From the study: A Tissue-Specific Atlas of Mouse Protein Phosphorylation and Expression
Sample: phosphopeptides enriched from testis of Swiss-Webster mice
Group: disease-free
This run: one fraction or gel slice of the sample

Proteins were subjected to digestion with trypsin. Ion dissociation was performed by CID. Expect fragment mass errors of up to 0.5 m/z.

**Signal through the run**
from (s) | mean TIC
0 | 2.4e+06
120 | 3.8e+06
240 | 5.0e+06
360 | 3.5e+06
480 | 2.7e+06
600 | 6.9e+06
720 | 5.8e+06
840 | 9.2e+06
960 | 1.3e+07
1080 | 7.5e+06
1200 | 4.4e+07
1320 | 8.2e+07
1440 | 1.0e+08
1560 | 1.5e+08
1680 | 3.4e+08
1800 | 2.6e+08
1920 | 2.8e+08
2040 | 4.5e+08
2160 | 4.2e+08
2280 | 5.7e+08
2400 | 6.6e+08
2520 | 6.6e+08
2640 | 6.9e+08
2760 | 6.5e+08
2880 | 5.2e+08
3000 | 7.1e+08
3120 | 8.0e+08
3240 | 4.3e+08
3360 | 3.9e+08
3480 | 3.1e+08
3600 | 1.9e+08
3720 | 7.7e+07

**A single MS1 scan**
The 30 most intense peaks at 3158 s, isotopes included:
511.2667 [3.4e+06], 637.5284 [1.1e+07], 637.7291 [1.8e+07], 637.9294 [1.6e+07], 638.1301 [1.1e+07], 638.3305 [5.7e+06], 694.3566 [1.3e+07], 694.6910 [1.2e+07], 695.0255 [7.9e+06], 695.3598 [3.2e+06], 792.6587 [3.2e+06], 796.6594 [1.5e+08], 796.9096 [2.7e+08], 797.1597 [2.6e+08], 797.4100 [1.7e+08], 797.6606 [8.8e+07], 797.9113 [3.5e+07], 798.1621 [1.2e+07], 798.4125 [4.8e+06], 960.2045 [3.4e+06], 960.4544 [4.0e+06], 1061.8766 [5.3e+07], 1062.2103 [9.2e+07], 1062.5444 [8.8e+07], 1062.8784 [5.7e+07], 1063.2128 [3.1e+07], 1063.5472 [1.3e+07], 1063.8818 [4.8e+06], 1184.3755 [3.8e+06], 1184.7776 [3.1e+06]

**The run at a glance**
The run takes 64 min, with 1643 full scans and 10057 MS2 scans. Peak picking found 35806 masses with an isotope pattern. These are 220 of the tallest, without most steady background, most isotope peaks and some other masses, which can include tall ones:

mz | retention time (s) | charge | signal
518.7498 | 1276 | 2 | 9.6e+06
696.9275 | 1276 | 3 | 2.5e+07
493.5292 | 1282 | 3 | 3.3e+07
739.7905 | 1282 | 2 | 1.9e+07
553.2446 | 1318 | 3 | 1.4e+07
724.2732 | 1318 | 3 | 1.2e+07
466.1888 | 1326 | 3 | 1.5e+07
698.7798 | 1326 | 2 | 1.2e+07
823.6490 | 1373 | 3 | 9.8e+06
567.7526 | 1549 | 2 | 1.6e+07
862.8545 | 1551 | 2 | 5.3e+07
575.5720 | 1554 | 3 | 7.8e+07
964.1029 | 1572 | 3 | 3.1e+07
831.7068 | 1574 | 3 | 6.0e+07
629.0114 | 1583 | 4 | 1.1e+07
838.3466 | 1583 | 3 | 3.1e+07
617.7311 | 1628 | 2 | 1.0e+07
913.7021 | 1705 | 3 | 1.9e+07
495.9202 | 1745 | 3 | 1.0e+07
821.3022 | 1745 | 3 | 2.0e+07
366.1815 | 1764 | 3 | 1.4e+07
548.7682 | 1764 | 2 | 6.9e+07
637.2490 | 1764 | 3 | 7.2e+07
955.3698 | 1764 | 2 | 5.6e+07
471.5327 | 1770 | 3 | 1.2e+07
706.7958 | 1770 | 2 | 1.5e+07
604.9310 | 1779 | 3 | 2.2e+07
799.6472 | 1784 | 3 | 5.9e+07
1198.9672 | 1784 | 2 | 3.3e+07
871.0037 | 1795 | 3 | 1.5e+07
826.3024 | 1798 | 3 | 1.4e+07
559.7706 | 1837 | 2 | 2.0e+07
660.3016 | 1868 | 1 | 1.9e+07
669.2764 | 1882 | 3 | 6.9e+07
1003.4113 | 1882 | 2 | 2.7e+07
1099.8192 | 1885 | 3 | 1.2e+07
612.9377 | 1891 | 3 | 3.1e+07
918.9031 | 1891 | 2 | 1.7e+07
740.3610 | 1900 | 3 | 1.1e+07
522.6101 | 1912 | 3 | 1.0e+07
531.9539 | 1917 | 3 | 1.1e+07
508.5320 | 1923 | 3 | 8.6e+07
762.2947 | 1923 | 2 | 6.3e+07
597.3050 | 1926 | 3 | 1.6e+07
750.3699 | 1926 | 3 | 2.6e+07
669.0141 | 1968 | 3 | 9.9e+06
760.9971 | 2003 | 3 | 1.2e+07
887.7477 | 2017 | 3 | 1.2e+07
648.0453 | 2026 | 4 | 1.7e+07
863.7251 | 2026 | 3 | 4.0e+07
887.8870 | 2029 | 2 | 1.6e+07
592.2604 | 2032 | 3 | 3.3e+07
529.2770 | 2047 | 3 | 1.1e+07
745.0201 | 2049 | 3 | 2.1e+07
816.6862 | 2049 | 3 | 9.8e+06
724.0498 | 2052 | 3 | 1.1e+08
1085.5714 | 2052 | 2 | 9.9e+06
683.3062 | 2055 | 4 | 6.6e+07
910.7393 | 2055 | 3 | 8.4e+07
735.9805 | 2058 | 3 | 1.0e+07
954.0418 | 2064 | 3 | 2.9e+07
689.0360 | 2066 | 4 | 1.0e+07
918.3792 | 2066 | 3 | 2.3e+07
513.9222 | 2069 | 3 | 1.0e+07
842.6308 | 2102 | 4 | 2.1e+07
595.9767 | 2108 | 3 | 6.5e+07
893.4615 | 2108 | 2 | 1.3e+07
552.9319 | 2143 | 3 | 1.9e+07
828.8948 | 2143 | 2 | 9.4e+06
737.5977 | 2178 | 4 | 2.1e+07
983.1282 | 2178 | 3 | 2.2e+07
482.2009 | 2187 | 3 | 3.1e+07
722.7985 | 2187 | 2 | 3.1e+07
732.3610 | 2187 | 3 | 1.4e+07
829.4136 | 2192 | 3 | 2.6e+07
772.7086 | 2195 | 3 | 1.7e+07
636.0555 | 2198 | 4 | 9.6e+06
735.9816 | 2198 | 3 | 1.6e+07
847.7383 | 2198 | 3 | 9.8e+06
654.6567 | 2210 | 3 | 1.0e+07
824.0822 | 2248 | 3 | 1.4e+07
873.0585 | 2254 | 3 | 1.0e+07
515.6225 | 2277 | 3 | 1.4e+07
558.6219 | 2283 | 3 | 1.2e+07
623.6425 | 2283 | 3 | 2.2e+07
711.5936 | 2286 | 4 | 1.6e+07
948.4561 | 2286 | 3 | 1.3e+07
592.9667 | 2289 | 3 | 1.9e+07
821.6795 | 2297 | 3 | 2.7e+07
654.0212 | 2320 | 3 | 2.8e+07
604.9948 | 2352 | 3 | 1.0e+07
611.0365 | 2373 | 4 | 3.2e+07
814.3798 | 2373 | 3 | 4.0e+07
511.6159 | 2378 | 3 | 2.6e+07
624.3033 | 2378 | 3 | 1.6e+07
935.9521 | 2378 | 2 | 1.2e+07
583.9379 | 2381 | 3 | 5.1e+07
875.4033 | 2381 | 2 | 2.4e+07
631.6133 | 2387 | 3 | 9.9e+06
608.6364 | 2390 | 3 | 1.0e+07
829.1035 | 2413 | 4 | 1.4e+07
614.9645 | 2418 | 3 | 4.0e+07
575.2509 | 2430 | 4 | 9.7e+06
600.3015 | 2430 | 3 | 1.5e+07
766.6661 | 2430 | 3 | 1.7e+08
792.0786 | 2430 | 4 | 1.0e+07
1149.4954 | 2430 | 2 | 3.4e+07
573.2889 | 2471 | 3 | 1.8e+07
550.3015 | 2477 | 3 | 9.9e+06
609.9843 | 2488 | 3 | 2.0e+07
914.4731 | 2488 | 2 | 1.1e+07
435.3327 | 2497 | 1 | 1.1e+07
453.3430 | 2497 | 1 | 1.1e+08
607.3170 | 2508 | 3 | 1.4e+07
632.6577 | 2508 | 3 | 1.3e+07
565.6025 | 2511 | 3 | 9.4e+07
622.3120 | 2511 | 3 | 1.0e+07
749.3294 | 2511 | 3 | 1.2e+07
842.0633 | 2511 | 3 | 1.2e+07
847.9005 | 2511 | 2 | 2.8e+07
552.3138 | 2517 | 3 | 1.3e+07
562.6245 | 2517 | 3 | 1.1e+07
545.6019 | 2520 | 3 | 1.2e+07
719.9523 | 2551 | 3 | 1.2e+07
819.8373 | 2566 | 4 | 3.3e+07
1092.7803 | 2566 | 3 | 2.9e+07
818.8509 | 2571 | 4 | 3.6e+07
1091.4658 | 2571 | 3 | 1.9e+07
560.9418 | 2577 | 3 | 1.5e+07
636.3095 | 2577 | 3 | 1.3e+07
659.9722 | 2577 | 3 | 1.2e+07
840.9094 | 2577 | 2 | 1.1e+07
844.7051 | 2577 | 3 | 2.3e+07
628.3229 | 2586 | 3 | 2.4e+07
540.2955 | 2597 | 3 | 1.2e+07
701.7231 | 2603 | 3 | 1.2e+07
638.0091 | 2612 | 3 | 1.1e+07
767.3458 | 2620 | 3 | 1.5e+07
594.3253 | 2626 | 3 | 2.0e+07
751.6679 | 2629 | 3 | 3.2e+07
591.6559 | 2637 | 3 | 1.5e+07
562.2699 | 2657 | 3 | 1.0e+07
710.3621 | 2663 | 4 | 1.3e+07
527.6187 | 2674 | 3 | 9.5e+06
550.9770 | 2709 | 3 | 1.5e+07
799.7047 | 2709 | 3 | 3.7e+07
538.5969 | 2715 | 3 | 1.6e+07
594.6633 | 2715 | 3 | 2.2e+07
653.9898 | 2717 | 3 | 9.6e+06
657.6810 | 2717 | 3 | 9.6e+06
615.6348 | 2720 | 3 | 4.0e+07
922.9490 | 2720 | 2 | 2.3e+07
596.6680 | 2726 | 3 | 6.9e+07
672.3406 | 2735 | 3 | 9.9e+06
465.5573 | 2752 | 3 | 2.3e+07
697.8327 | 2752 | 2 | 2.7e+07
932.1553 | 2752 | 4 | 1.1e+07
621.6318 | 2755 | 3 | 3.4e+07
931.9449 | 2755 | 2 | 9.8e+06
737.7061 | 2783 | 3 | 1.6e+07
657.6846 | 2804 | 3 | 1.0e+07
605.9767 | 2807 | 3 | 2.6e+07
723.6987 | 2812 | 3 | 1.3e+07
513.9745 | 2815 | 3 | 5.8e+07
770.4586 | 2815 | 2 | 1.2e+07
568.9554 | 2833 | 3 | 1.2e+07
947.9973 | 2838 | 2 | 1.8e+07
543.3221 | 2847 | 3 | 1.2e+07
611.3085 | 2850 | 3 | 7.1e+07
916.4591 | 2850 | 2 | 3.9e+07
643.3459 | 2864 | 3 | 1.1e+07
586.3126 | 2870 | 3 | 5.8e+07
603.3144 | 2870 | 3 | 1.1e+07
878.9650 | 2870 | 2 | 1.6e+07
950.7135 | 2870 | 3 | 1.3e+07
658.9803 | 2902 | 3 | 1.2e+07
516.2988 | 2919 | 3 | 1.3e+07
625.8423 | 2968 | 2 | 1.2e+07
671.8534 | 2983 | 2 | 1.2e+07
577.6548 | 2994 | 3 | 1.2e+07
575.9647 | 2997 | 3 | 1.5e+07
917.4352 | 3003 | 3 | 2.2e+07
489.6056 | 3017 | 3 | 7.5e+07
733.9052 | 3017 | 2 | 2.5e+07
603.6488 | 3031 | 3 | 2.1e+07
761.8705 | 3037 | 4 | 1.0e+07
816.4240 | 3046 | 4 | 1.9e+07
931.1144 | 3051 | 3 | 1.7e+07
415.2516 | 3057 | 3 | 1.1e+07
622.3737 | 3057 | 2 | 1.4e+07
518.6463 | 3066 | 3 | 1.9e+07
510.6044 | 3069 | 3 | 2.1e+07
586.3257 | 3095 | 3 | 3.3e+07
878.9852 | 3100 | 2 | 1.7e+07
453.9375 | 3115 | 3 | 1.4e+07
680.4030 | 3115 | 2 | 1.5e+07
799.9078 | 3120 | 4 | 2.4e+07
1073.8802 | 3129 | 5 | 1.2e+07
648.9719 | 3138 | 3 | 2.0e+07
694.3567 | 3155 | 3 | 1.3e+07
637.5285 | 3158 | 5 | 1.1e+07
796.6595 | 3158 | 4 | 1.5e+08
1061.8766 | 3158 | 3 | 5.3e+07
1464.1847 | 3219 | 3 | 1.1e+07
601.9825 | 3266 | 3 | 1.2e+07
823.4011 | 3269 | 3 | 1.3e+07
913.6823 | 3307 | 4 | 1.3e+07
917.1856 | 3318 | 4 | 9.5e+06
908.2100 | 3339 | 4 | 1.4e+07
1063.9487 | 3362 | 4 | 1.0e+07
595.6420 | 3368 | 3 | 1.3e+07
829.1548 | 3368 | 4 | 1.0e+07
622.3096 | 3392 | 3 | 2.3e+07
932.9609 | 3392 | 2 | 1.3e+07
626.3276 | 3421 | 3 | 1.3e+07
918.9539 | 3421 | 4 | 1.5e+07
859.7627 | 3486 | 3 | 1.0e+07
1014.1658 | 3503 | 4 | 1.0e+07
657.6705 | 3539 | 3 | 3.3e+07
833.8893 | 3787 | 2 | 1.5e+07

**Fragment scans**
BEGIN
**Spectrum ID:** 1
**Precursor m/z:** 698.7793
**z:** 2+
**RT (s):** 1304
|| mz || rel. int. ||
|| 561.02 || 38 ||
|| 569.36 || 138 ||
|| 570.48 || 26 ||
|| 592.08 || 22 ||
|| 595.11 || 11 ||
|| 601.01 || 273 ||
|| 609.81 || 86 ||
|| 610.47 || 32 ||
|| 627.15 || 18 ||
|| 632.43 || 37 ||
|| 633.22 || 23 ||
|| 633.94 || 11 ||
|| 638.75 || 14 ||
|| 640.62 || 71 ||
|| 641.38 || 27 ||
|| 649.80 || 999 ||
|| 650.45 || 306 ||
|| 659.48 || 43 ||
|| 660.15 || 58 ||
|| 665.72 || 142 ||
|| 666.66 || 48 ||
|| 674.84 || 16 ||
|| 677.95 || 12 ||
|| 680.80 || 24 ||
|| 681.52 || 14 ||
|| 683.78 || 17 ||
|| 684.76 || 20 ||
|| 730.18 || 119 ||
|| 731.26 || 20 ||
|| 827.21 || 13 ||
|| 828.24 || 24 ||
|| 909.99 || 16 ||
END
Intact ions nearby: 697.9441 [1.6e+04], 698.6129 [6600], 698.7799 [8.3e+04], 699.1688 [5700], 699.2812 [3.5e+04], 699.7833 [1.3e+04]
Identified fragments: 569.36 y5+, 828.24 b5+, 730.18 b5-H3PO4+, 827.21 b6-H3PO4+, 649.80 p-H3PO4++, 570.48 y5+ isotope, 731.26 b5-H3PO4+ isotope
Proposed sequence: S[+79.9663]RS[+79.9663]RT[+79.9663]PPVTR
Confidence: 0.45
From: Serine/arginine repetitive matrix protein 2 (Srrm2, Q8BTI8), if the peptide is right

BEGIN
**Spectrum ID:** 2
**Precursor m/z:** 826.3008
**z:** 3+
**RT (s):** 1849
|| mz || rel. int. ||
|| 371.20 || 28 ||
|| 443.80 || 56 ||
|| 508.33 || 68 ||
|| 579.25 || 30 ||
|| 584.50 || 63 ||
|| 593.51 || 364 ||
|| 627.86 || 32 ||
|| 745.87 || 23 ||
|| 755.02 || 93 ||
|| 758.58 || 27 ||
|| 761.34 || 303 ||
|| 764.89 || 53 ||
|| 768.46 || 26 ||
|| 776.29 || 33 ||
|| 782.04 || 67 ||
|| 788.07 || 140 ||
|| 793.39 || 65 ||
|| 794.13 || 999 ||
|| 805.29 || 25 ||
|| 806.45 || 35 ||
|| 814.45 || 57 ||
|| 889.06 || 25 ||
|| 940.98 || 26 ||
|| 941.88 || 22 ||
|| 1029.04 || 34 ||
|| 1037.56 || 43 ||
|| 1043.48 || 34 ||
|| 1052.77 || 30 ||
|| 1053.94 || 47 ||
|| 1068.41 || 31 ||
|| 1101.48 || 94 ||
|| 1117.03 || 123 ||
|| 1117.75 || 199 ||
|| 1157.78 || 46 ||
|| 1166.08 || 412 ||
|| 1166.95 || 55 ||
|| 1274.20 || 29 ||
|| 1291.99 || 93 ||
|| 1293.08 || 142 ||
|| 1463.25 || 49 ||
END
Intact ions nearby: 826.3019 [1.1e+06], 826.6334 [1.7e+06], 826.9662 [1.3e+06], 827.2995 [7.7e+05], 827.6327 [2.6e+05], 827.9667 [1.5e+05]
Identified fragments: 1291.99 y9+, 1053.94 y16++, 371.20 b3+, 443.80 b7++, 508.33 b8++, 593.51 b10++, 805.29 b13++, 889.06 b14++, 1101.48 b17++, 1166.08 b18++, 627.86 b11-H3PO4++, 1052.77 b17-H3PO4++, 1117.03 b18-H3PO4++, 794.13 p-H3PO4+++
Proposed sequence: KLEKEEEEGIS[+79.9663]QES[+79.9663]S[+79.9663]EEEQ
Confidence: 0.95
From: High mobility group protein HMG-I/HMG-Y (Hmga1, P17095)

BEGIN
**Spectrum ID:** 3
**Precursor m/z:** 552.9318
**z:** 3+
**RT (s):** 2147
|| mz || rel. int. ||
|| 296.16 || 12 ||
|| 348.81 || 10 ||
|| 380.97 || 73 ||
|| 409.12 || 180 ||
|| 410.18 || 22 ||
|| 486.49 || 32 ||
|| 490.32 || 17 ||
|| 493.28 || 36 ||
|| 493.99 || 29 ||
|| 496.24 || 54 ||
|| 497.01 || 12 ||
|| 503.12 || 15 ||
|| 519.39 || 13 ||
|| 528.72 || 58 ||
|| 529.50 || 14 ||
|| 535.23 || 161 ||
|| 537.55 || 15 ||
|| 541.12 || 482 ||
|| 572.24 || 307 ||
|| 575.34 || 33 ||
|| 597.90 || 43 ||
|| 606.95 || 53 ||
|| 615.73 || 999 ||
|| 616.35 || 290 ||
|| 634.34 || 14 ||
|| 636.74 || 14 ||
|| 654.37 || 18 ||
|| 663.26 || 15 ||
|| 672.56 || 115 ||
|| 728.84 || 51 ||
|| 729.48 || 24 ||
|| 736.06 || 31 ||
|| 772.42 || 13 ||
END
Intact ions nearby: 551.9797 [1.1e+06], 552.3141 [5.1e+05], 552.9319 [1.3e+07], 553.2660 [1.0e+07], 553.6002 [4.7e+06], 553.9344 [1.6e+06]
Identified fragments: 493.28 y9++, 528.72 y10++, 572.24 y11++, 615.73 y12++, 728.84 y14++, 541.12 b11++, 606.95 y12-H2O++, 409.12 b4-H2O+, 496.24 b5-H2O+, 575.34 b12-H2O++, 672.56 y13++ or b7+, 410.18 b4-H2O+ isotope
Proposed sequence: EALLSSAVDHGSDEAR
Confidence: 0.99
From: T-complex protein 1 subunit beta (Cct2, P80314)

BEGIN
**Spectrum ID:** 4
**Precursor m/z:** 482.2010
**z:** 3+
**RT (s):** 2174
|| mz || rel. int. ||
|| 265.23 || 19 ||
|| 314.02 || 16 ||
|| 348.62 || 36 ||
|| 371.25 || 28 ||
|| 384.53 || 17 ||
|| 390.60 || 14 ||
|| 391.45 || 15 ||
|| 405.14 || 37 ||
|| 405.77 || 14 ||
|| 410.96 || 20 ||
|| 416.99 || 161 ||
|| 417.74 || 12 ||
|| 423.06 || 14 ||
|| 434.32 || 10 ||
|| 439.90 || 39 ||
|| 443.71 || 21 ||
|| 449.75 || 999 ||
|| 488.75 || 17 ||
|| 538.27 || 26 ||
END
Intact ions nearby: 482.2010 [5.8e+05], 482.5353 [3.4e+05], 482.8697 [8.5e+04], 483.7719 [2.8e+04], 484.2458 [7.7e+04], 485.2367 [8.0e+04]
Identified fragments: 371.25 y3+, 538.27 y4+, 348.62 b5-H3PO4++, 405.14 b6-H3PO4++, 449.75 p-H3PO4+++
Proposed sequence: RRS[+79.9663]FS[+79.9663]IS[+79.9663]PVR
Confidence: 0.95
From: Protein SON (Son, Q9QX47)

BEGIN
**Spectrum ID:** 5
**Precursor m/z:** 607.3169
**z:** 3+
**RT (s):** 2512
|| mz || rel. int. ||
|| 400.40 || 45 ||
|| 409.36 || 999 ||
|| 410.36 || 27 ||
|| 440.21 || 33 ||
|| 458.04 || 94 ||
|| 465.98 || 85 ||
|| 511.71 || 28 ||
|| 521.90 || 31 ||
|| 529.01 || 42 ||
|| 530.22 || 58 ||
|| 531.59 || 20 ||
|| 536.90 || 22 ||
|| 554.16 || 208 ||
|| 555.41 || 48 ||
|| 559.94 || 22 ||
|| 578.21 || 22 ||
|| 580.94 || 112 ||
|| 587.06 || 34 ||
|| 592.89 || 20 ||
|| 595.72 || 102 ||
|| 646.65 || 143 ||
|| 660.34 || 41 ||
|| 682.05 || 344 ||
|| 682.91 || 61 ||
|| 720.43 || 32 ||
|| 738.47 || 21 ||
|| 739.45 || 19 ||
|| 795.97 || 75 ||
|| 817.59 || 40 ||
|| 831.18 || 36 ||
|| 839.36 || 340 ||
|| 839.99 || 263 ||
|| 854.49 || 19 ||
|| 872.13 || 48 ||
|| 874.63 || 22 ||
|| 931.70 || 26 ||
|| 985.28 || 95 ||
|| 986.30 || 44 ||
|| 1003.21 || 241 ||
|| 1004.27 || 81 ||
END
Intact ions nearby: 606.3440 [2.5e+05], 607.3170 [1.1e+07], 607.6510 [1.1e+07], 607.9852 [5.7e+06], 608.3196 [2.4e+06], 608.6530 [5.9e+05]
Identified fragments: 720.43 y6+, 409.36 y7++, 465.98 y8++, 530.22 y9++, 580.94 y10++, 646.65 y11++, 682.05 y12++, 738.47 y13++, 795.97 y14++, 839.36 y15++, 458.04 b5+, 529.01 b6+, 660.34 b7+, 1003.21 b10+, 985.28 b10-H2O+, 986.30 b10-H2O+ isotope, 1004.27 b10+ isotope
Proposed sequence: AASDIAMTELPPTHPIR
Confidence: 0.99
From: 14-3-3 protein epsilon (Ywhae, P62259)

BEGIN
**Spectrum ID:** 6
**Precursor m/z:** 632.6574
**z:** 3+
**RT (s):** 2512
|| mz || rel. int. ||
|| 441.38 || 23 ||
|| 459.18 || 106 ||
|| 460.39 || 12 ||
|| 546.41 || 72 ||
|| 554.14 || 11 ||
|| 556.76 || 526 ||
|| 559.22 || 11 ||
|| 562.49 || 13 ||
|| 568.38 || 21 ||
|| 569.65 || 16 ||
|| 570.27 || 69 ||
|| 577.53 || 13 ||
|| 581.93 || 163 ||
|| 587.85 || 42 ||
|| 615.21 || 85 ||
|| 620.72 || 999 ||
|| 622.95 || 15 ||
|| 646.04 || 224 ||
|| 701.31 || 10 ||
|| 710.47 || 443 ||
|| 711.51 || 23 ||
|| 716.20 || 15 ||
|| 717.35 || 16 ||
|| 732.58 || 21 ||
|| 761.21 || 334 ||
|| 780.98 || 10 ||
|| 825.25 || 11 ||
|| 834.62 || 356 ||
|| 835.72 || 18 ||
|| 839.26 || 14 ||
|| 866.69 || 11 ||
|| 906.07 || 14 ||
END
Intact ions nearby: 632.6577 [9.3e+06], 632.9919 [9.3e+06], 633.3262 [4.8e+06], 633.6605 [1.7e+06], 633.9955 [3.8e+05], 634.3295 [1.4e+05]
Identified fragments: 546.41 y10++, 581.93 y11++, 710.47 y13++, 834.62 y15++, 556.76 y15+++, 459.18 b4-H2O+, 646.04 y12++ or b12++, 761.21 y14++ or b14++
Proposed sequence: EVFTEQADLSGITETKK
Confidence: 0.90
From: Serine protease inhibitor A3K (Serpina3k, P07759)

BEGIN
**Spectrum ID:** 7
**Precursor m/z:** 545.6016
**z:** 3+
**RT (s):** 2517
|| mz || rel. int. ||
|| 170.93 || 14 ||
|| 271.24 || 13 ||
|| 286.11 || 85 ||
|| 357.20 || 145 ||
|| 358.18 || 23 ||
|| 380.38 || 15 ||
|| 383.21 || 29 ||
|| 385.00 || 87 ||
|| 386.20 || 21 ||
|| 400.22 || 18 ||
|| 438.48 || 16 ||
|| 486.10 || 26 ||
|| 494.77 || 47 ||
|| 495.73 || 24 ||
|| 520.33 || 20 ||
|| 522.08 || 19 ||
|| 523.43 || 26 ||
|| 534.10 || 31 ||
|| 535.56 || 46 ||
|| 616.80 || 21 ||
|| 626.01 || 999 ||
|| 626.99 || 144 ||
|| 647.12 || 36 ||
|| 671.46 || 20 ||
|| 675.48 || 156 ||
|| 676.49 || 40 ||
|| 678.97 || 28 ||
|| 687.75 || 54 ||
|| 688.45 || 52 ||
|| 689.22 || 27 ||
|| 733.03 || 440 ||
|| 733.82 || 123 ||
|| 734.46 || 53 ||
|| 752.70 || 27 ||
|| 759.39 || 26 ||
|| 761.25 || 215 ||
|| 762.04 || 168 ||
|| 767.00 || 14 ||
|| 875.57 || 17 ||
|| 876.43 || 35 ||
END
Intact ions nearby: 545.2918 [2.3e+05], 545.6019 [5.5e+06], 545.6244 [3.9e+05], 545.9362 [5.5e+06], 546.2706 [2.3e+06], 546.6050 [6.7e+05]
Identified fragments: 383.21 y3+, 688.45 y6+, 759.39 y7+, 494.77 y9++, 626.01 y11++, 675.48 y12++, 733.03 y13++, 286.11 b3+, 385.00 b4+, 647.12 b6+, 876.43 b8+, 616.80 y11-H2O++, 357.20 a4+ or y10-H2O+++, 761.25 b7+ or y14++, 386.20 b4+ isotope
Proposed sequence: LGDVYVNDAFGTAHR
Confidence: 0.99
From: Phosphoglycerate kinase 1 (Pgk1, P09411) (or a close relative)

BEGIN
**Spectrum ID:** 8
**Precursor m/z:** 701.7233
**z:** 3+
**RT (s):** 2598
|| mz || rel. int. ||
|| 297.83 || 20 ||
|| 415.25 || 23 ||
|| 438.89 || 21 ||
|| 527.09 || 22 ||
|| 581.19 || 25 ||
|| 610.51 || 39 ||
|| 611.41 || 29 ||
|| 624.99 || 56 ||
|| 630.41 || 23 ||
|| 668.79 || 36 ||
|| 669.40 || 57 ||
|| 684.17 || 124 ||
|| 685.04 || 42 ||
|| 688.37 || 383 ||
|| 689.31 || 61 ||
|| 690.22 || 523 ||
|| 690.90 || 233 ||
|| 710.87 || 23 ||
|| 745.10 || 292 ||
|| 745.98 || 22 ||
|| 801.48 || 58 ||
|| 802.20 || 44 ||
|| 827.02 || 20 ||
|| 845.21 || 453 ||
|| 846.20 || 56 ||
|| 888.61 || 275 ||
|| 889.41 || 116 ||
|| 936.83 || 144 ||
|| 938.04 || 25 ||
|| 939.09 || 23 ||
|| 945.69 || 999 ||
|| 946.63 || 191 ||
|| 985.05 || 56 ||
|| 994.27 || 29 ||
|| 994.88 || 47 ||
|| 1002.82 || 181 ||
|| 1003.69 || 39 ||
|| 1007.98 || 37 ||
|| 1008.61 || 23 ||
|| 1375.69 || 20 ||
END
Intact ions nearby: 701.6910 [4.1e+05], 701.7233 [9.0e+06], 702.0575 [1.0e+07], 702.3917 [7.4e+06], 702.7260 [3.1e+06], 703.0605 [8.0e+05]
Identified fragments: 669.40 y6+, 610.51 y11++, 1375.69 y13+, 688.37 y13++, 745.10 y14++, 801.48 y15++, 845.21 y16++, 888.61 y17++, 945.69 y18++, 1002.82 y19++, 415.25 b4+, 936.83 y18-H2O++ or y18-NH3++
Proposed sequence: VNNSSLIGVGYTQTLRPGVK
Confidence: 0.90
From: Non-selective voltage-gated ion channel VDAC2 (Vdac2, Q60930)

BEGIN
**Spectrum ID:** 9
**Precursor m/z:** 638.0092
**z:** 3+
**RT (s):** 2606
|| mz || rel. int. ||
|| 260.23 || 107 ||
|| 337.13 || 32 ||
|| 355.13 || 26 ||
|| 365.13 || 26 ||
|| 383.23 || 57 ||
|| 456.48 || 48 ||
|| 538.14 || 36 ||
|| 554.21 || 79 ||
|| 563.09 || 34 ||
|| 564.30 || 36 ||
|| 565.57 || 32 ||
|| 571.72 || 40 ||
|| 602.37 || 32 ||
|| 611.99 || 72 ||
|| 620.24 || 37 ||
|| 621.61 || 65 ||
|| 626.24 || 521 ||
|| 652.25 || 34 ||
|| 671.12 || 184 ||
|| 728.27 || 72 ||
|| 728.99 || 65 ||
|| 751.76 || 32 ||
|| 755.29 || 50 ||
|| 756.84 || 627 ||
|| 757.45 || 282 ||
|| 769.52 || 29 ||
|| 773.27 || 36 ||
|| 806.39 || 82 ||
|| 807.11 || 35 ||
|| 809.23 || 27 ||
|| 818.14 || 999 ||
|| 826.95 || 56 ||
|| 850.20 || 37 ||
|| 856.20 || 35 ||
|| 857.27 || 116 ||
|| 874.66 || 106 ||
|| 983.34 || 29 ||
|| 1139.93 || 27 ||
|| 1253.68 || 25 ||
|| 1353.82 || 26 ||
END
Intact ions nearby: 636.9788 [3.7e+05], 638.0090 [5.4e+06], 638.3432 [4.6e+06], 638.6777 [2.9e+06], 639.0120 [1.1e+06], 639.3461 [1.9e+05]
Identified fragments: 260.23 y2+, 755.29 y7+, 564.30 y10++, 728.27 y13++, 756.84 y14++, 806.39 y15++, 857.27 y16++, 571.72 y16+++, 671.12 b7+, 769.52 b15++, 826.95 b16++, 554.21 b6-H2O+, 983.34 b10-H2O+, 818.14 b16-H2O++ or b16-NH3++, 874.66 b17-H2O++ or b17-NH3++
Proposed sequence: QATVGDVNTDRPGLLDLK
Confidence: 0.99
From: Acyl-CoA-binding protein (Dbi, P31786)

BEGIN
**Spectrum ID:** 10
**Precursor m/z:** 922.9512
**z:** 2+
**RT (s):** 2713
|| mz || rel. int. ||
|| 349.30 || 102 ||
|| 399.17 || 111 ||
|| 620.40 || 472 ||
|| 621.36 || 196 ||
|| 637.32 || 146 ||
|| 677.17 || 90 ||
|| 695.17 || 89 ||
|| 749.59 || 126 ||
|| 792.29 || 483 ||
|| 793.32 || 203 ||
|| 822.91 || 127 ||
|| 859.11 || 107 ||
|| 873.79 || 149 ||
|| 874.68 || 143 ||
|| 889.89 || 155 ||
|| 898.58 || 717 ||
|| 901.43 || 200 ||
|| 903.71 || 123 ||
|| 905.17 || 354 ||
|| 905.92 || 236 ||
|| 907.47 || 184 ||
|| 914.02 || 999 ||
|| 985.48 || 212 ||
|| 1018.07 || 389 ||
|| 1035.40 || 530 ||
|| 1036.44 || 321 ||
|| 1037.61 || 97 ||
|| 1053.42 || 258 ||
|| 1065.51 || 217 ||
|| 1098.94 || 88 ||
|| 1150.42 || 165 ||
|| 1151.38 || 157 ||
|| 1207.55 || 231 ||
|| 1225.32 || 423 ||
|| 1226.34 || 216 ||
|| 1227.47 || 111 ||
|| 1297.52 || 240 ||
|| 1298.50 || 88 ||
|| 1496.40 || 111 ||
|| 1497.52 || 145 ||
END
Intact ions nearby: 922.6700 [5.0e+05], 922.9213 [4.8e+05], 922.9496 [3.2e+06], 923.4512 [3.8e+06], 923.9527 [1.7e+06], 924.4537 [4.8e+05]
Identified fragments: 349.30 y3+, 620.40 y6+, 792.29 y8+, 907.47 y9+, 1035.40 y10+, 1150.42 y11+, 1297.52 y12+, 1497.52 y14+, 749.59 y14++, 822.91 y15++, 695.17 b6+, 1053.42 b9+, 1225.32 b11+, 677.17 b6-H2O+, 914.02 p-H2O++, 621.36 y6+ isotope, 793.32 y8+ isotope, 1036.44 y10+ isotope, 1226.34 b11+ isotope, 1298.50 y12+ isotope
Proposed sequence: EAFSLFDKDGDGTITTK
Confidence: 0.99
From: Calmodulin-1 (Calm1, P0DP26)

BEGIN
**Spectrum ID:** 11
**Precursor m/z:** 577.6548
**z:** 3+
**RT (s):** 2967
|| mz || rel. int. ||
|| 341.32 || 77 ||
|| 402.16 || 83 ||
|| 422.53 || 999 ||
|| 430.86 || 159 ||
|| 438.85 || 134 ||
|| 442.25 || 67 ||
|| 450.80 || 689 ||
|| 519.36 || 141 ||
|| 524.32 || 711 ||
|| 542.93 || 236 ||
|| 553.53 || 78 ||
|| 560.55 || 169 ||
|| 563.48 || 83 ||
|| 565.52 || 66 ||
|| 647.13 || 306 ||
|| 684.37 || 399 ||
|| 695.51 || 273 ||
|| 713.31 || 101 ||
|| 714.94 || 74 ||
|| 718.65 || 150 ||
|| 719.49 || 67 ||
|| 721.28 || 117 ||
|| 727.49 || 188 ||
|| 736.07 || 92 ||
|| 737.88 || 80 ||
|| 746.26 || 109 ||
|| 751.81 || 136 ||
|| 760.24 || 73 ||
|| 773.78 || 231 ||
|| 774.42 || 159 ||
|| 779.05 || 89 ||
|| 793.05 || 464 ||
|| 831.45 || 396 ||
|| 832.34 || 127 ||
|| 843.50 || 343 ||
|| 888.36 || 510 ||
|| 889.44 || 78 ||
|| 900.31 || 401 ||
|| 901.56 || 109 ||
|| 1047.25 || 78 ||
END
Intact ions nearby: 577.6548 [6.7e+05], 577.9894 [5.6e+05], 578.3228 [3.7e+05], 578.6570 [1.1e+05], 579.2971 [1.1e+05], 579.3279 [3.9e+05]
Identified fragments: 519.36 y4+, 647.13 y5+, 746.26 y6+, 843.50 y7+, 422.53 y7++, 900.31 y8+, 450.80 y8++, 1047.25 y9+, 524.32 y9++, 773.78 y13++, 442.25 b4+, 684.37 b6+, 831.45 b7+, 888.36 b8+, 542.93 b10++, 727.49 b13++, 793.05 b14++, 832.34 b7+ isotope, 889.44 b8+ isotope
Proposed sequence: IAKEEIFGPVQQIMK
Confidence: 0.99
From: Aldehyde dehydrogenase 1A1 (Aldh1a1, P24549) (or a close relative)

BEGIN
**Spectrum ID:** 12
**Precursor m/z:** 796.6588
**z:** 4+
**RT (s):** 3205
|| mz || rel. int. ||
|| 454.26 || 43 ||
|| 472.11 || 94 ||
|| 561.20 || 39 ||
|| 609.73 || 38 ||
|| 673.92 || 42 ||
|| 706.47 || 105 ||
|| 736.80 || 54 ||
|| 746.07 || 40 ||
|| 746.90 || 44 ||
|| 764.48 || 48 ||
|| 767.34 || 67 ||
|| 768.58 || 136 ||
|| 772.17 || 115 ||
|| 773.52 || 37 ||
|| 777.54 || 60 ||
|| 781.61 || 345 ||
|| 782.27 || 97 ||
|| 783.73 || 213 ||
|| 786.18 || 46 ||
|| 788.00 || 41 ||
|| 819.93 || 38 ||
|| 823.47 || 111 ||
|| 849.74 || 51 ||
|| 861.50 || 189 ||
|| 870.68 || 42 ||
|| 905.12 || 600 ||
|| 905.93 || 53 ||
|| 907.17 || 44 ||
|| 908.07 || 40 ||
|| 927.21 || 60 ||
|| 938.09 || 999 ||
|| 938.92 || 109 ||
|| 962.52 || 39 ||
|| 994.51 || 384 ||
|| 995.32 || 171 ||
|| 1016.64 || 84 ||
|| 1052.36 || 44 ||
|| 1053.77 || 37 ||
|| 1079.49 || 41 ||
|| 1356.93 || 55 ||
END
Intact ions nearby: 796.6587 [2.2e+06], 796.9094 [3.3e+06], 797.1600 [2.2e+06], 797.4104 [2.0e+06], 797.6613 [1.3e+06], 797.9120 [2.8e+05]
Identified fragments: 706.47 y6+, 938.09 y26+++, 994.51 y28+++, 736.80 b15++, 786.18 b16++, 472.11 y4+ or b5+, 905.12 y25+++ or b26+++
Proposed sequence: TTGIVMDSGDGVTHTVPIYEGYALPHAILR
Confidence: 0.90
From: Actin, cytoplasmic 2 (Actg1, P63260) (or a close relative)

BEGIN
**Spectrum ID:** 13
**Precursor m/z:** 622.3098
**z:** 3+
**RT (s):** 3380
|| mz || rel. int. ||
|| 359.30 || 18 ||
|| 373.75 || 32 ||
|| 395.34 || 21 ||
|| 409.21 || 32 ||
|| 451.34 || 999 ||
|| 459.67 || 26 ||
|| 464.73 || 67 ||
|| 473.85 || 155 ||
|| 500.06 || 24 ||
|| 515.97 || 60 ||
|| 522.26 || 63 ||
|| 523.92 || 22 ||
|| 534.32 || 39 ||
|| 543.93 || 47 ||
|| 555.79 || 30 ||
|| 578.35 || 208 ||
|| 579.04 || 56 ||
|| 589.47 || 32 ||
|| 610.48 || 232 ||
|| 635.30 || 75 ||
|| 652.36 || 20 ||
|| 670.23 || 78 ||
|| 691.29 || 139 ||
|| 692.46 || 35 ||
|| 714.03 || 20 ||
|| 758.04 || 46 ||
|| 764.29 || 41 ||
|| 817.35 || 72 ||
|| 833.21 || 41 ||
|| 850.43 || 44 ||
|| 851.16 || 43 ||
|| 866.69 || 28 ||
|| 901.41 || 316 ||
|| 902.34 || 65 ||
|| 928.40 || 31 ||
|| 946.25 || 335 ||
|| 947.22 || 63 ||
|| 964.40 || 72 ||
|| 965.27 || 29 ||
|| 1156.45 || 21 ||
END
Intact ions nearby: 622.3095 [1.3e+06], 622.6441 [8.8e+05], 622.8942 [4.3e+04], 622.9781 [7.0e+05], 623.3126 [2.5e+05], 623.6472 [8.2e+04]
Identified fragments: 578.35 y4+, 691.29 y5+, 901.41 y7+, 451.34 y7++, 589.47 y9++, 964.40 b8+, 670.23 b6-H2O+, 817.35 b7-H2O+, 946.25 b8-H2O+, 473.85 b8-H2O++, 692.46 y5+ isotope, 902.34 y7+ isotope, 947.22 b8-H2O+ isotope, 965.27 b8+ isotope
Proposed sequence: EATEKEFEPLLNWMK
Confidence: 0.99
From: Endoplasmin (Hsp90b1, P08113)

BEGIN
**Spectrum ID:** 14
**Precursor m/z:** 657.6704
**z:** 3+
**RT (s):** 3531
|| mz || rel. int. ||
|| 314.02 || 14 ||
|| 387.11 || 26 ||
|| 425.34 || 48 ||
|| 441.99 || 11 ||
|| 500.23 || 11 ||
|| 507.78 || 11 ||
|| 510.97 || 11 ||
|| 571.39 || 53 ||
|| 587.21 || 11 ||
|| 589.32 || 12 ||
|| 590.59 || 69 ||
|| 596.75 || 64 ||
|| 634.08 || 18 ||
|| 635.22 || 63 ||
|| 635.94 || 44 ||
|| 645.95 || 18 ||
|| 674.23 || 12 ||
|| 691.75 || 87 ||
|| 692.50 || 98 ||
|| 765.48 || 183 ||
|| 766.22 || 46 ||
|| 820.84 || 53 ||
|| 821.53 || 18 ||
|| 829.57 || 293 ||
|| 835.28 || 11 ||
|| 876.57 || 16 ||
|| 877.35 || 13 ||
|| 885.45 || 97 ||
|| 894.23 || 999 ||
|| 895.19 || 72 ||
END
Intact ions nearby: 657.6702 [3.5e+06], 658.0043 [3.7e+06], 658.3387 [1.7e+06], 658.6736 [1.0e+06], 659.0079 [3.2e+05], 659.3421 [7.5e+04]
Identified fragments: 691.75 y11++, 765.48 y12++, 829.57 y13++, 894.23 y14++
Proposed sequence: ALEQFLQEYFDGNLKR
Confidence: 0.99
From: Protein disulfide-isomerase A3 (Pdia3, P27773)

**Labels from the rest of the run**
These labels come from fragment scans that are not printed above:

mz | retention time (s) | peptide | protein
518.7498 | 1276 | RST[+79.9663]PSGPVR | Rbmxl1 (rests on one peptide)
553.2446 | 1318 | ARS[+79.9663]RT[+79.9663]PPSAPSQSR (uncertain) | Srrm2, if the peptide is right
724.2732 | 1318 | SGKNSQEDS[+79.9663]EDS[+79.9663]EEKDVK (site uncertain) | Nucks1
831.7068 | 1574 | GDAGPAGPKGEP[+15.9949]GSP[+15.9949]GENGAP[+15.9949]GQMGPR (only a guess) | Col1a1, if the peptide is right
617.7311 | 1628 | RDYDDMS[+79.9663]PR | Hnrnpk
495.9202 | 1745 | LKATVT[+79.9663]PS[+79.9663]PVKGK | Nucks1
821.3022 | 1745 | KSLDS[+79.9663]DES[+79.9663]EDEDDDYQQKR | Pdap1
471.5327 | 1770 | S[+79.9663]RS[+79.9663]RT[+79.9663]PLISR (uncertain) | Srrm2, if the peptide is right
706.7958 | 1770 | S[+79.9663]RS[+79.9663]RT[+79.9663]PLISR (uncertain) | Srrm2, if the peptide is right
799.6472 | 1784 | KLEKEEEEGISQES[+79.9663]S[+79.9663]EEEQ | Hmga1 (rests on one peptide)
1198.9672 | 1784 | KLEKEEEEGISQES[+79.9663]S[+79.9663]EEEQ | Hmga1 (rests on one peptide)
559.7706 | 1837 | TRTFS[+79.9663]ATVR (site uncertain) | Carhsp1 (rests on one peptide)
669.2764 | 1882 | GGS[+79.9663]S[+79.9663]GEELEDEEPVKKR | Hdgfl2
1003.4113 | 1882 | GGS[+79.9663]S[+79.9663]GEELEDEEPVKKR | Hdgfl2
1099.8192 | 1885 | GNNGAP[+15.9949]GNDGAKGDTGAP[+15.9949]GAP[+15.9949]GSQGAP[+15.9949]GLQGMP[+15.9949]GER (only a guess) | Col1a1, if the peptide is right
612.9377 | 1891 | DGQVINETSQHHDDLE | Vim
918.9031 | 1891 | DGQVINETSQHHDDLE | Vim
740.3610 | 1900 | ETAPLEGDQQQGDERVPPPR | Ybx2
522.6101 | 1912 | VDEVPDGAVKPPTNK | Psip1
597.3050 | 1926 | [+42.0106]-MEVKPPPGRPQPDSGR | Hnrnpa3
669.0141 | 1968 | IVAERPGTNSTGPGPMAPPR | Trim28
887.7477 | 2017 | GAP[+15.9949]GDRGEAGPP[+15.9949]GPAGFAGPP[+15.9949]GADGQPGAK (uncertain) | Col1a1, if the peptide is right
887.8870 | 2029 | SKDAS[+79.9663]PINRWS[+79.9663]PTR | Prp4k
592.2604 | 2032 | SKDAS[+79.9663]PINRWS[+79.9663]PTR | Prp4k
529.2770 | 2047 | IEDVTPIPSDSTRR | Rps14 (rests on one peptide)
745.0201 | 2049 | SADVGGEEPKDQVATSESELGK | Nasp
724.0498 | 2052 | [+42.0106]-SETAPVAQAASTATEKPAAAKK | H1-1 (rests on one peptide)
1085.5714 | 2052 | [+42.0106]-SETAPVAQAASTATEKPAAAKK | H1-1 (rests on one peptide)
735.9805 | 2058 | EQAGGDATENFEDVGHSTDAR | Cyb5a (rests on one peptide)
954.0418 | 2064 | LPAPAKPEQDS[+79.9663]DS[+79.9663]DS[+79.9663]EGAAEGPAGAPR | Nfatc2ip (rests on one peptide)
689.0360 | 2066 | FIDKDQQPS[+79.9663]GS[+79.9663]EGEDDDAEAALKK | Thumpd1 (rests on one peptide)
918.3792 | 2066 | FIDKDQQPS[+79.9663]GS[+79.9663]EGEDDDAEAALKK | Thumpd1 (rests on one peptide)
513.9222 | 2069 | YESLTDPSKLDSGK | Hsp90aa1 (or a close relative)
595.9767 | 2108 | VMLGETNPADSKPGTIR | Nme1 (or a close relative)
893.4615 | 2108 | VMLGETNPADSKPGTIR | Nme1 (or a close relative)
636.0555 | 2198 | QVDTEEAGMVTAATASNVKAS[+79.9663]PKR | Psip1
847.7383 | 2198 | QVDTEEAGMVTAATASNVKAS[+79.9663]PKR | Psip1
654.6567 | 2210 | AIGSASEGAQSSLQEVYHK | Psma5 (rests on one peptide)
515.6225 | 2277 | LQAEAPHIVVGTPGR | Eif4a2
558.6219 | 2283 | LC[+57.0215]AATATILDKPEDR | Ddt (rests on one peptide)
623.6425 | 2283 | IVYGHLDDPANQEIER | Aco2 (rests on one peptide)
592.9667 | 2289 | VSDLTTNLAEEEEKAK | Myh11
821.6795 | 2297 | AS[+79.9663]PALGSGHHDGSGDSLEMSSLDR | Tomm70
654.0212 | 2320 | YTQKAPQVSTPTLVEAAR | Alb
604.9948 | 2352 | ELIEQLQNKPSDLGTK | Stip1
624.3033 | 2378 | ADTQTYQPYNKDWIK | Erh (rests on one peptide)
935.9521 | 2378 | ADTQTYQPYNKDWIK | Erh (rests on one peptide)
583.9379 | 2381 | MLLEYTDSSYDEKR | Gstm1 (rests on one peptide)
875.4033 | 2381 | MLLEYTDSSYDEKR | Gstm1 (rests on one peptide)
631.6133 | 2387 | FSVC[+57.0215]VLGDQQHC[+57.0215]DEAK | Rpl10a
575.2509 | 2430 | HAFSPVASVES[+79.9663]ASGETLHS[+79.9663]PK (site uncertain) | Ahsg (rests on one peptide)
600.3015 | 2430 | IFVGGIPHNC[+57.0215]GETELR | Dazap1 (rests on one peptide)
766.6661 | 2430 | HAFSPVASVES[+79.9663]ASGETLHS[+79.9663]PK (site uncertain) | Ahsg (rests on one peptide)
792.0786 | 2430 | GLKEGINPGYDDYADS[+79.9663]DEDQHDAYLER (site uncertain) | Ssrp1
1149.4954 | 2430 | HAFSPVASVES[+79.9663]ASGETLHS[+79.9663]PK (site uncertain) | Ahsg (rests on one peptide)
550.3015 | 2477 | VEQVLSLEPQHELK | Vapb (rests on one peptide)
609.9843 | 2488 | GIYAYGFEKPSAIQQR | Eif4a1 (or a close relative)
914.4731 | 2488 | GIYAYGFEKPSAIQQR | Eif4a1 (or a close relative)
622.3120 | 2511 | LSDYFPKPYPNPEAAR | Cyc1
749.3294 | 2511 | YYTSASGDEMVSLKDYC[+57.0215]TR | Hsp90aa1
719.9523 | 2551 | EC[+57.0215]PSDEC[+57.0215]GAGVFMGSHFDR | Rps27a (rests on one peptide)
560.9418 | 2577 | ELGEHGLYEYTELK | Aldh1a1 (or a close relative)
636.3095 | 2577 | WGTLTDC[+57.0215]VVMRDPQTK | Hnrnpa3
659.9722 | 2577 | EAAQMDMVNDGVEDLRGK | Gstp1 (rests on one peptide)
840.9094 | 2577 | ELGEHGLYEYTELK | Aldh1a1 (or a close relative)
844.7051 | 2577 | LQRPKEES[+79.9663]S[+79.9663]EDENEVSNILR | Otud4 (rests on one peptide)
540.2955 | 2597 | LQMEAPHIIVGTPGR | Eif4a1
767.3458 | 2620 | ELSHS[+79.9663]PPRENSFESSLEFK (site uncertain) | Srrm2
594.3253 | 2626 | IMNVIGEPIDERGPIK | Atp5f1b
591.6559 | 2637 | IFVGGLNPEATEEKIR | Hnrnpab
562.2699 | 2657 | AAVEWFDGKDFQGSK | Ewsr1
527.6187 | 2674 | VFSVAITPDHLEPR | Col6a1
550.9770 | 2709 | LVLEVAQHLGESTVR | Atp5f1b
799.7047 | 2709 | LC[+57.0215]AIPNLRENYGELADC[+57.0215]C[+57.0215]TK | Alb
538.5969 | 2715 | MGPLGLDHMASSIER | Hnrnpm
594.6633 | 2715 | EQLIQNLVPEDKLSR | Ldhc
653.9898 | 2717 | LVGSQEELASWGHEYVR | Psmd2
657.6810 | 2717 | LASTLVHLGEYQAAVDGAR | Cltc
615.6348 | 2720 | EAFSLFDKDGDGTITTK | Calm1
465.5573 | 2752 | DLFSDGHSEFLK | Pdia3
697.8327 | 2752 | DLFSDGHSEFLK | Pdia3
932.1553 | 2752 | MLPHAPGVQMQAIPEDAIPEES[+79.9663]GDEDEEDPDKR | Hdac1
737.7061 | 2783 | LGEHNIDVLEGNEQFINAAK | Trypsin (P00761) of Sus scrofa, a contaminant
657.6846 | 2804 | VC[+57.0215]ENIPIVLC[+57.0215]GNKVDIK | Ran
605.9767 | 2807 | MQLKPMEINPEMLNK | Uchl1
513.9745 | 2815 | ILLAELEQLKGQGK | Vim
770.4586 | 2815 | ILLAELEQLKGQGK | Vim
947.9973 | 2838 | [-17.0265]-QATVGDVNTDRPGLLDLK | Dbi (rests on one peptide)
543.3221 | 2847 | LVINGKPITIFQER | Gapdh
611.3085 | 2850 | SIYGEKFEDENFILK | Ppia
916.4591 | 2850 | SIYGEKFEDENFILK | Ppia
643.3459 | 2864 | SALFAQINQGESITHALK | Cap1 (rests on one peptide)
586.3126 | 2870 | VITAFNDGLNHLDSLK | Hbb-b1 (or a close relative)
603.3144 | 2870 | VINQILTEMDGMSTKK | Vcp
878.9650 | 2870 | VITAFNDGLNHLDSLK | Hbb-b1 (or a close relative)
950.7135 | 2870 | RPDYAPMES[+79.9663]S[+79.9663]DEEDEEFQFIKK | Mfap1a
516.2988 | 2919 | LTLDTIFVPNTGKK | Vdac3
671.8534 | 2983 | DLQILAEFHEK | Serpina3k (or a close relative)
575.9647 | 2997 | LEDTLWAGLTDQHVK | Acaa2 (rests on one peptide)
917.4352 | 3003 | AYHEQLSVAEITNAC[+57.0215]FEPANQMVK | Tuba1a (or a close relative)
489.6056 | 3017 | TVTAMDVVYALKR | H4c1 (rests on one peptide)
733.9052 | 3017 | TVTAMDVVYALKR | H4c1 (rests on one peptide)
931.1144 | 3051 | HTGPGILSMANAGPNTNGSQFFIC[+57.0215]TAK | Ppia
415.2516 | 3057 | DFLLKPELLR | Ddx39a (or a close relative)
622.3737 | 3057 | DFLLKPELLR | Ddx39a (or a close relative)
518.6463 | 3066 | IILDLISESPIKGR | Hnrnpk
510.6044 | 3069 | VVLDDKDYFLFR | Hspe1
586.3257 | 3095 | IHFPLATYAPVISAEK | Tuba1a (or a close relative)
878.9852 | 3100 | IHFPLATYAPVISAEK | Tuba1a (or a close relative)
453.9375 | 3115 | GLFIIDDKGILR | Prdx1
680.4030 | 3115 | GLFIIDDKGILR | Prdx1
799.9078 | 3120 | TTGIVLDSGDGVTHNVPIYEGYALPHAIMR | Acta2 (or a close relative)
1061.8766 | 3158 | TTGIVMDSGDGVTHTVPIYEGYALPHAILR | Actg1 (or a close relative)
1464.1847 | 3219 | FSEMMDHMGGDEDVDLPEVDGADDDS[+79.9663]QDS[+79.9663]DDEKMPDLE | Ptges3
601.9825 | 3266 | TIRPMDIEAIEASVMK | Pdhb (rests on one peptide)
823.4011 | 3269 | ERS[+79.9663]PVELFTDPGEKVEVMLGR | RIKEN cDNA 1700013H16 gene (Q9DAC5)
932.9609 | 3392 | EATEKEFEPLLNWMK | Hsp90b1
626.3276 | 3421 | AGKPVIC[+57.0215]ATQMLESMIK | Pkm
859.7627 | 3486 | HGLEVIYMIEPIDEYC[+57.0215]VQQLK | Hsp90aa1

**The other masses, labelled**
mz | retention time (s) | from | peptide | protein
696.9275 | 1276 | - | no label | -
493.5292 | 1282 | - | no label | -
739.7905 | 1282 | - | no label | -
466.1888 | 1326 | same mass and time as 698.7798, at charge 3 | S[+79.9663]RS[+79.9663]RT[+79.9663]PPVTR (only a guess) | Srrm2, if the peptide is right
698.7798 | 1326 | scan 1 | S[+79.9663]RS[+79.9663]RT[+79.9663]PPVTR (only a guess) | Srrm2, if the peptide is right
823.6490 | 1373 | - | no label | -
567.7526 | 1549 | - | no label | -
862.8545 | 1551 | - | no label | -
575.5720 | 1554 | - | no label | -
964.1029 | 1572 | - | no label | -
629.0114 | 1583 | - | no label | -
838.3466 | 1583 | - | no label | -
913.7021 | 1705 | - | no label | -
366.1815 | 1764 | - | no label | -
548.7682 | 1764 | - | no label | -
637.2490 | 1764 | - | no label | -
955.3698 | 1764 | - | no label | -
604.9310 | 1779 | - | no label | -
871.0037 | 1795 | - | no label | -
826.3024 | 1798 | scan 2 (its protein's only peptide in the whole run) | KLEKEEEEGIS[+79.9663]QES[+79.9663]S[+79.9663]EEEQ | Hmga1 (rests on one peptide)
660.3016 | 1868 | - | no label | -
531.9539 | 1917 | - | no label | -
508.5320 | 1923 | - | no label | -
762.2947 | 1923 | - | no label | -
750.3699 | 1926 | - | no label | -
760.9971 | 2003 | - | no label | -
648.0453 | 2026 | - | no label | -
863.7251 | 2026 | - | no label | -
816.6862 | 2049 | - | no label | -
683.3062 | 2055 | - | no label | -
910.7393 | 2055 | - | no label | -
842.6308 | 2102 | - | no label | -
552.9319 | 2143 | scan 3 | EALLSSAVDHGSDEAR | Cct2
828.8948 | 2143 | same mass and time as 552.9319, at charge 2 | EALLSSAVDHGSDEAR | Cct2
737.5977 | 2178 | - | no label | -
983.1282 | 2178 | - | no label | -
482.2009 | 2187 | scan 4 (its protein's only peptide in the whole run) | RRS[+79.9663]FS[+79.9663]IS[+79.9663]PVR | Son (rests on one peptide)
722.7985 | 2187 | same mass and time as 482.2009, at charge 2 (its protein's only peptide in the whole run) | RRS[+79.9663]FS[+79.9663]IS[+79.9663]PVR | Son (rests on one peptide)
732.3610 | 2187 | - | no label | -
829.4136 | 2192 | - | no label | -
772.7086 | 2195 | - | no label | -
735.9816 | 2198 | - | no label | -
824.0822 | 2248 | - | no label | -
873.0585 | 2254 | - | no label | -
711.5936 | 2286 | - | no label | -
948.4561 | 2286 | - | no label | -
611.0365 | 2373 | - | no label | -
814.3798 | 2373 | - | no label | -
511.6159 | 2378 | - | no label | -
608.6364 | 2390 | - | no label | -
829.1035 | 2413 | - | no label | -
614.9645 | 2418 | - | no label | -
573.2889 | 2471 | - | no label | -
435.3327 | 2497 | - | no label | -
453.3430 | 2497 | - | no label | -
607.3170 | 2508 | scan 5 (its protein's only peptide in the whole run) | AASDIAMTELPPTHPIR | Ywhae (rests on one peptide)
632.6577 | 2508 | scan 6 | EVFTEQADLSGITETKK | Serpina3k
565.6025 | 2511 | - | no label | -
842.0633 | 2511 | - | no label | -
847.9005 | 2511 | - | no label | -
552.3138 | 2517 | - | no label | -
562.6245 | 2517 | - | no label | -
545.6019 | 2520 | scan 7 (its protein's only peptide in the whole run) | LGDVYVNDAFGTAHR | Pgk1 (or a close relative) (rests on one peptide)
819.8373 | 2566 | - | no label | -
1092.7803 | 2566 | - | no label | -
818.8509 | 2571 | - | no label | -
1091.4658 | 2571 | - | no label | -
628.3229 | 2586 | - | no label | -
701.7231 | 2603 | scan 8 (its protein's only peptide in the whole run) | VNNSSLIGVGYTQTLRPGVK | Vdac2 (rests on one peptide)
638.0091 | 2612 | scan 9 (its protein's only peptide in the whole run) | QATVGDVNTDRPGLLDLK | Dbi (rests on one peptide)
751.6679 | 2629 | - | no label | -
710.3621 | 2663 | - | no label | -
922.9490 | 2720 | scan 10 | EAFSLFDKDGDGTITTK | Calm1
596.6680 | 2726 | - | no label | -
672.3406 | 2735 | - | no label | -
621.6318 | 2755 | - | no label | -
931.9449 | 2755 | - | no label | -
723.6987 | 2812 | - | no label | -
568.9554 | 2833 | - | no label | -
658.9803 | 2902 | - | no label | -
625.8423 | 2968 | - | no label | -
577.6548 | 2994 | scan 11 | IAKEEIFGPVQQIMK | Aldh1a1 (or a close relative)
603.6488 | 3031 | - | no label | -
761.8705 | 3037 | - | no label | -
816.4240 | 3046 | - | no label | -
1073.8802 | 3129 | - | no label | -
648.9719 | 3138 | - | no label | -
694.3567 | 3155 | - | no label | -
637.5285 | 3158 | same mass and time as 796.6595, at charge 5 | TTGIVMDSGDGVTHTVPIYEGYALPHAILR | Actg1 (or a close relative)
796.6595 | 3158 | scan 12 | TTGIVMDSGDGVTHTVPIYEGYALPHAILR | Actg1 (or a close relative)
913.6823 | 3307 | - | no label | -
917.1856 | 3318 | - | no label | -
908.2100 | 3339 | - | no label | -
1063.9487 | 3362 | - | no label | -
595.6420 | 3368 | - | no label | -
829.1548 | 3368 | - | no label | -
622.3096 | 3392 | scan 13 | EATEKEFEPLLNWMK | Hsp90b1
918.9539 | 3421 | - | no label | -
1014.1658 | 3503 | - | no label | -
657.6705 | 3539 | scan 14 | ALEQFLQEYFDGNLKR | Pdia3
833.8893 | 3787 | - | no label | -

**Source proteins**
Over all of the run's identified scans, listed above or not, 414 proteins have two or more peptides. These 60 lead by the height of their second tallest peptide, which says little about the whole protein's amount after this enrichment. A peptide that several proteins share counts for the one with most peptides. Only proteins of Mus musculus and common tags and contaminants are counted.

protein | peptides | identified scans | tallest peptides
Peptidyl-prolyl cis-trans isomerase A (Ppia, P17742) | 4 | 18 | 7.1e+07 5.8e+07 1.7e+07
Vimentin (Vim, P20152) | 8 | 15 | 5.8e+07 3.1e+07 5.0e+06
Albumin (Alb, P07724) | 7 | 15 | 3.7e+07 2.8e+07 2.4e+06
Protein disulfide-isomerase A3 (Pdia3, P27773) | 4 | 10 | 3.3e+07 2.7e+07 4.0e+06
Endoplasmic reticulum chaperone BiP (Hspa5, P20029) | 3 | 6 | 1.2e+08 2.4e+07 2.1e+05
Endoplasmin (Hsp90b1, P08113) | 4 | 9 | 3.5e+07 2.3e+07 1.1e+06
Tubulin alpha-1A chain (Tuba1a, P68369) (or a close relative) | 3 | 29 | 3.3e+07 2.2e+07 5.1e+06
Serine/arginine repetitive matrix protein 1 (Srrm1, Q52KI8) | 12 | 19 | 5.3e+07 1.8e+07 2.0e+06
Serine/arginine repetitive matrix protein 2 (Srrm2, Q8BTI8) | 24 | 51 | 1.5e+07 1.5e+07 1.5e+07
ATP synthase F(1) complex catalytic subunit beta, mitochondrial (Atp5f1b, P56480) | 7 | 18 | 2.0e+07 1.5e+07 6.6e+06
Actin, cytoplasmic 2 (Actg1, P63260) (or a close relative) | 11 | 28 | 1.5e+08 1.4e+07 1.2e+07
Protein phosphatase inhibitor 2 (Ppp1r2, Q9DCL8) | 2 | 7 | 2.7e+07 1.4e+07
Heterogeneous nuclear ribonucleoprotein A3 (Hnrnpa3, Q8BG05) | 6 | 10 | 1.6e+07 1.3e+07 6.5e+06
PC4 and SFRS1-interacting protein (Psip1, Q99JF8) | 8 | 25 | 1.5e+07 1.2e+07 1.0e+07
Collagen alpha-1(I) chain (Col1a1, P11087) | 6 | 25 | 6.0e+07 1.2e+07 1.2e+07
Aldehyde dehydrogenase 1A1 (Aldh1a1, P24549) | 4 | 8 | 1.4e+07 1.2e+07 1.1e+07
Serine protease inhibitor A3K (Serpina3k, P07759) | 3 | 8 | 1.3e+07 1.2e+07 1.5e+06
Eukaryotic initiation factor 4A-I (Eif4a1, P60843) | 4 | 7 | 2.0e+07 1.2e+07 2.8e+06
T-complex protein 1 subunit beta (Cct2, P80314) | 3 | 4 | 1.9e+07 1.2e+07 4.0e+05
Heat shock protein HSP 90-alpha (Hsp90aa1, P07901) | 4 | 21 | 1.2e+07 1.0e+07 1.0e+07
Nuclear ubiquitous casein and cyclin-dependent kinase substrate 1 (Nucks1, Q80XU3) | 3 | 7 | 1.2e+07 1.0e+07 1.9e+06
Heterogeneous nuclear ribonucleoprotein K (Hnrnpk, P61979) | 3 | 6 | 1.9e+07 1.0e+07 4.9e+06
Microfibrillar-associated protein 1A (Mfap1a, C0HKD8) | 3 | 10 | 1.3e+07 8.8e+06 8.7e+05
Transcription intermediary factor 1-beta (Trim28, Q62318) | 3 | 7 | 9.9e+06 8.6e+06 4.1e+06
DNA replication licensing factor MCM2 (Mcm2, P97310) | 5 | 9 | 9.3e+06 8.2e+06 5.0e+05
L-lactate dehydrogenase C chain (Ldhc, P00342) | 5 | 7 | 2.2e+07 7.5e+06 3.1e+06
Non-selective voltage-gated ion channel VDAC3 (Vdac3, Q60931) | 2 | 5 | 1.3e+07 7.4e+06
Phosphatidylethanolamine-binding protein 1 (Pebp1, P70296) | 2 | 4 | 9.7e+06 6.6e+06
Heterogeneous nuclear ribonucleoprotein L (Hnrnpl, Q8R081) | 5 | 9 | 7.6e+06 6.4e+06 3.5e+06
Glutathione S-transferase Mu 2 (Gstm2, P15626) | 3 | 3 | 6.8e+06 6.4e+06 5.9e+05
Y-box-binding protein 2 (Ybx2, Q9Z2C8) | 2 | 7 | 1.1e+07 6.3e+06
DNA topoisomerase 2-alpha (Top2a, Q01320) | 4 | 6 | 6.2e+06 6.0e+06 3.8e+06
T-complex protein 1 subunit epsilon (Cct5, P80316) | 5 | 10 | 1.3e+07 5.9e+06 4.3e+06
Transitional endoplasmic reticulum ATPase (Vcp, Q01853) | 5 | 8 | 1.1e+07 5.9e+06 3.0e+06
Peroxiredoxin-1 (Prdx1, P35700) | 3 | 8 | 1.4e+07 5.9e+06 3.6e+06
Stress-70 protein, mitochondrial (Hspa9, P38647) | 2 | 4 | 7.4e+06 5.9e+06
GTP-binding nuclear protein Ran (Ran, P62827) | 2 | 2 | 1.0e+07 5.8e+06
Splicing factor 3B subunit 2 (Sf3b2, Q3UJB0) | 3 | 4 | 6.0e+06 5.3e+06 3.7e+06
Aspartate aminotransferase, mitochondrial (Got2, P05202) | 4 | 4 | 5.5e+06 5.2e+06 1.6e+06
Clathrin heavy chain 1 (Cltc, Q68FD5) | 6 | 9 | 9.6e+06 5.1e+06 1.3e+06
Filamin-A (Flna, Q8BTM8) | 5 | 6 | 5.6e+06 4.9e+06 3.5e+06
Far upstream element-binding protein 2 (Khsrp, Q3U0V1) | 3 | 5 | 5.2e+06 4.9e+06 2.0e+06
RNA-binding protein EWS (Ewsr1, Q61545) | 2 | 2 | 1.0e+07 4.9e+06
Enhancer of mRNA-decapping protein 4 (Edc4, Q3UJB9) | 5 | 6 | 5.8e+06 4.8e+06 1.3e+06
Transketolase (Tkt, P40142) | 3 | 5 | 6.6e+06 4.6e+06 2.2e+05
Histone deacetylase 1 (Hdac1, O09106) | 2 | 3 | 1.1e+07 4.5e+06
Microtubule-associated protein 4 (Map4, P27546) | 5 | 10 | 8.6e+06 4.4e+06 1.9e+06
28 kDa heat- and acid-stable phosphoprotein (Pdap1, Q3UHX2) | 4 | 9 | 2.0e+07 4.2e+06 2.0e+06
T-complex protein 1 subunit delta (Cct4, P80315) | 3 | 8 | 4.4e+06 4.2e+06 3.4e+05
Protein IWS1 homolog (Iws1, Q8C1D8) | 7 | 19 | 6.1e+06 3.8e+06 3.3e+06
ATP-dependent RNA helicase DDX39A (Ddx39a, Q8VDW0) (or a close relative) | 2 | 4 | 1.4e+07 3.8e+06
Alpha-enolase (Eno1, P17182) | 2 | 3 | 5.0e+06 3.8e+06
Myosin-11 (Myh11, O08638) | 9 | 15 | 1.9e+07 3.7e+06 3.6e+06
Hemoglobin subunit beta-1 (Hbb-b1, P02088) | 4 | 7 | 5.8e+07 3.7e+06 5.7e+05
Poly [ADP-ribose] polymerase 1 (Parp1, P11103) | 3 | 5 | 4.7e+06 3.7e+06 8.0e+05
T-complex protein 1 subunit gamma (Cct3, P80318) | 4 | 11 | 8.6e+06 3.5e+06 3.0e+06
Pyruvate kinase PKM (Pkm, P52480) | 4 | 9 | 1.3e+07 3.5e+06 3.1e+06
Triokinase/FMN cyclase (Tkfc, Q8VC30) | 2 | 5 | 7.3e+06 3.3e+06
Succinate dehydrogenase [ubiquinone] flavoprotein subunit, mitochondrial (Sdha, Q8K2B3) | 2 | 3 | 6.4e+06 3.2e+06
Heterogeneous nuclear ribonucleoprotein M (Hnrnpm, Q9D0E1) | 2 | 3 | 1.6e+07 3.1e+06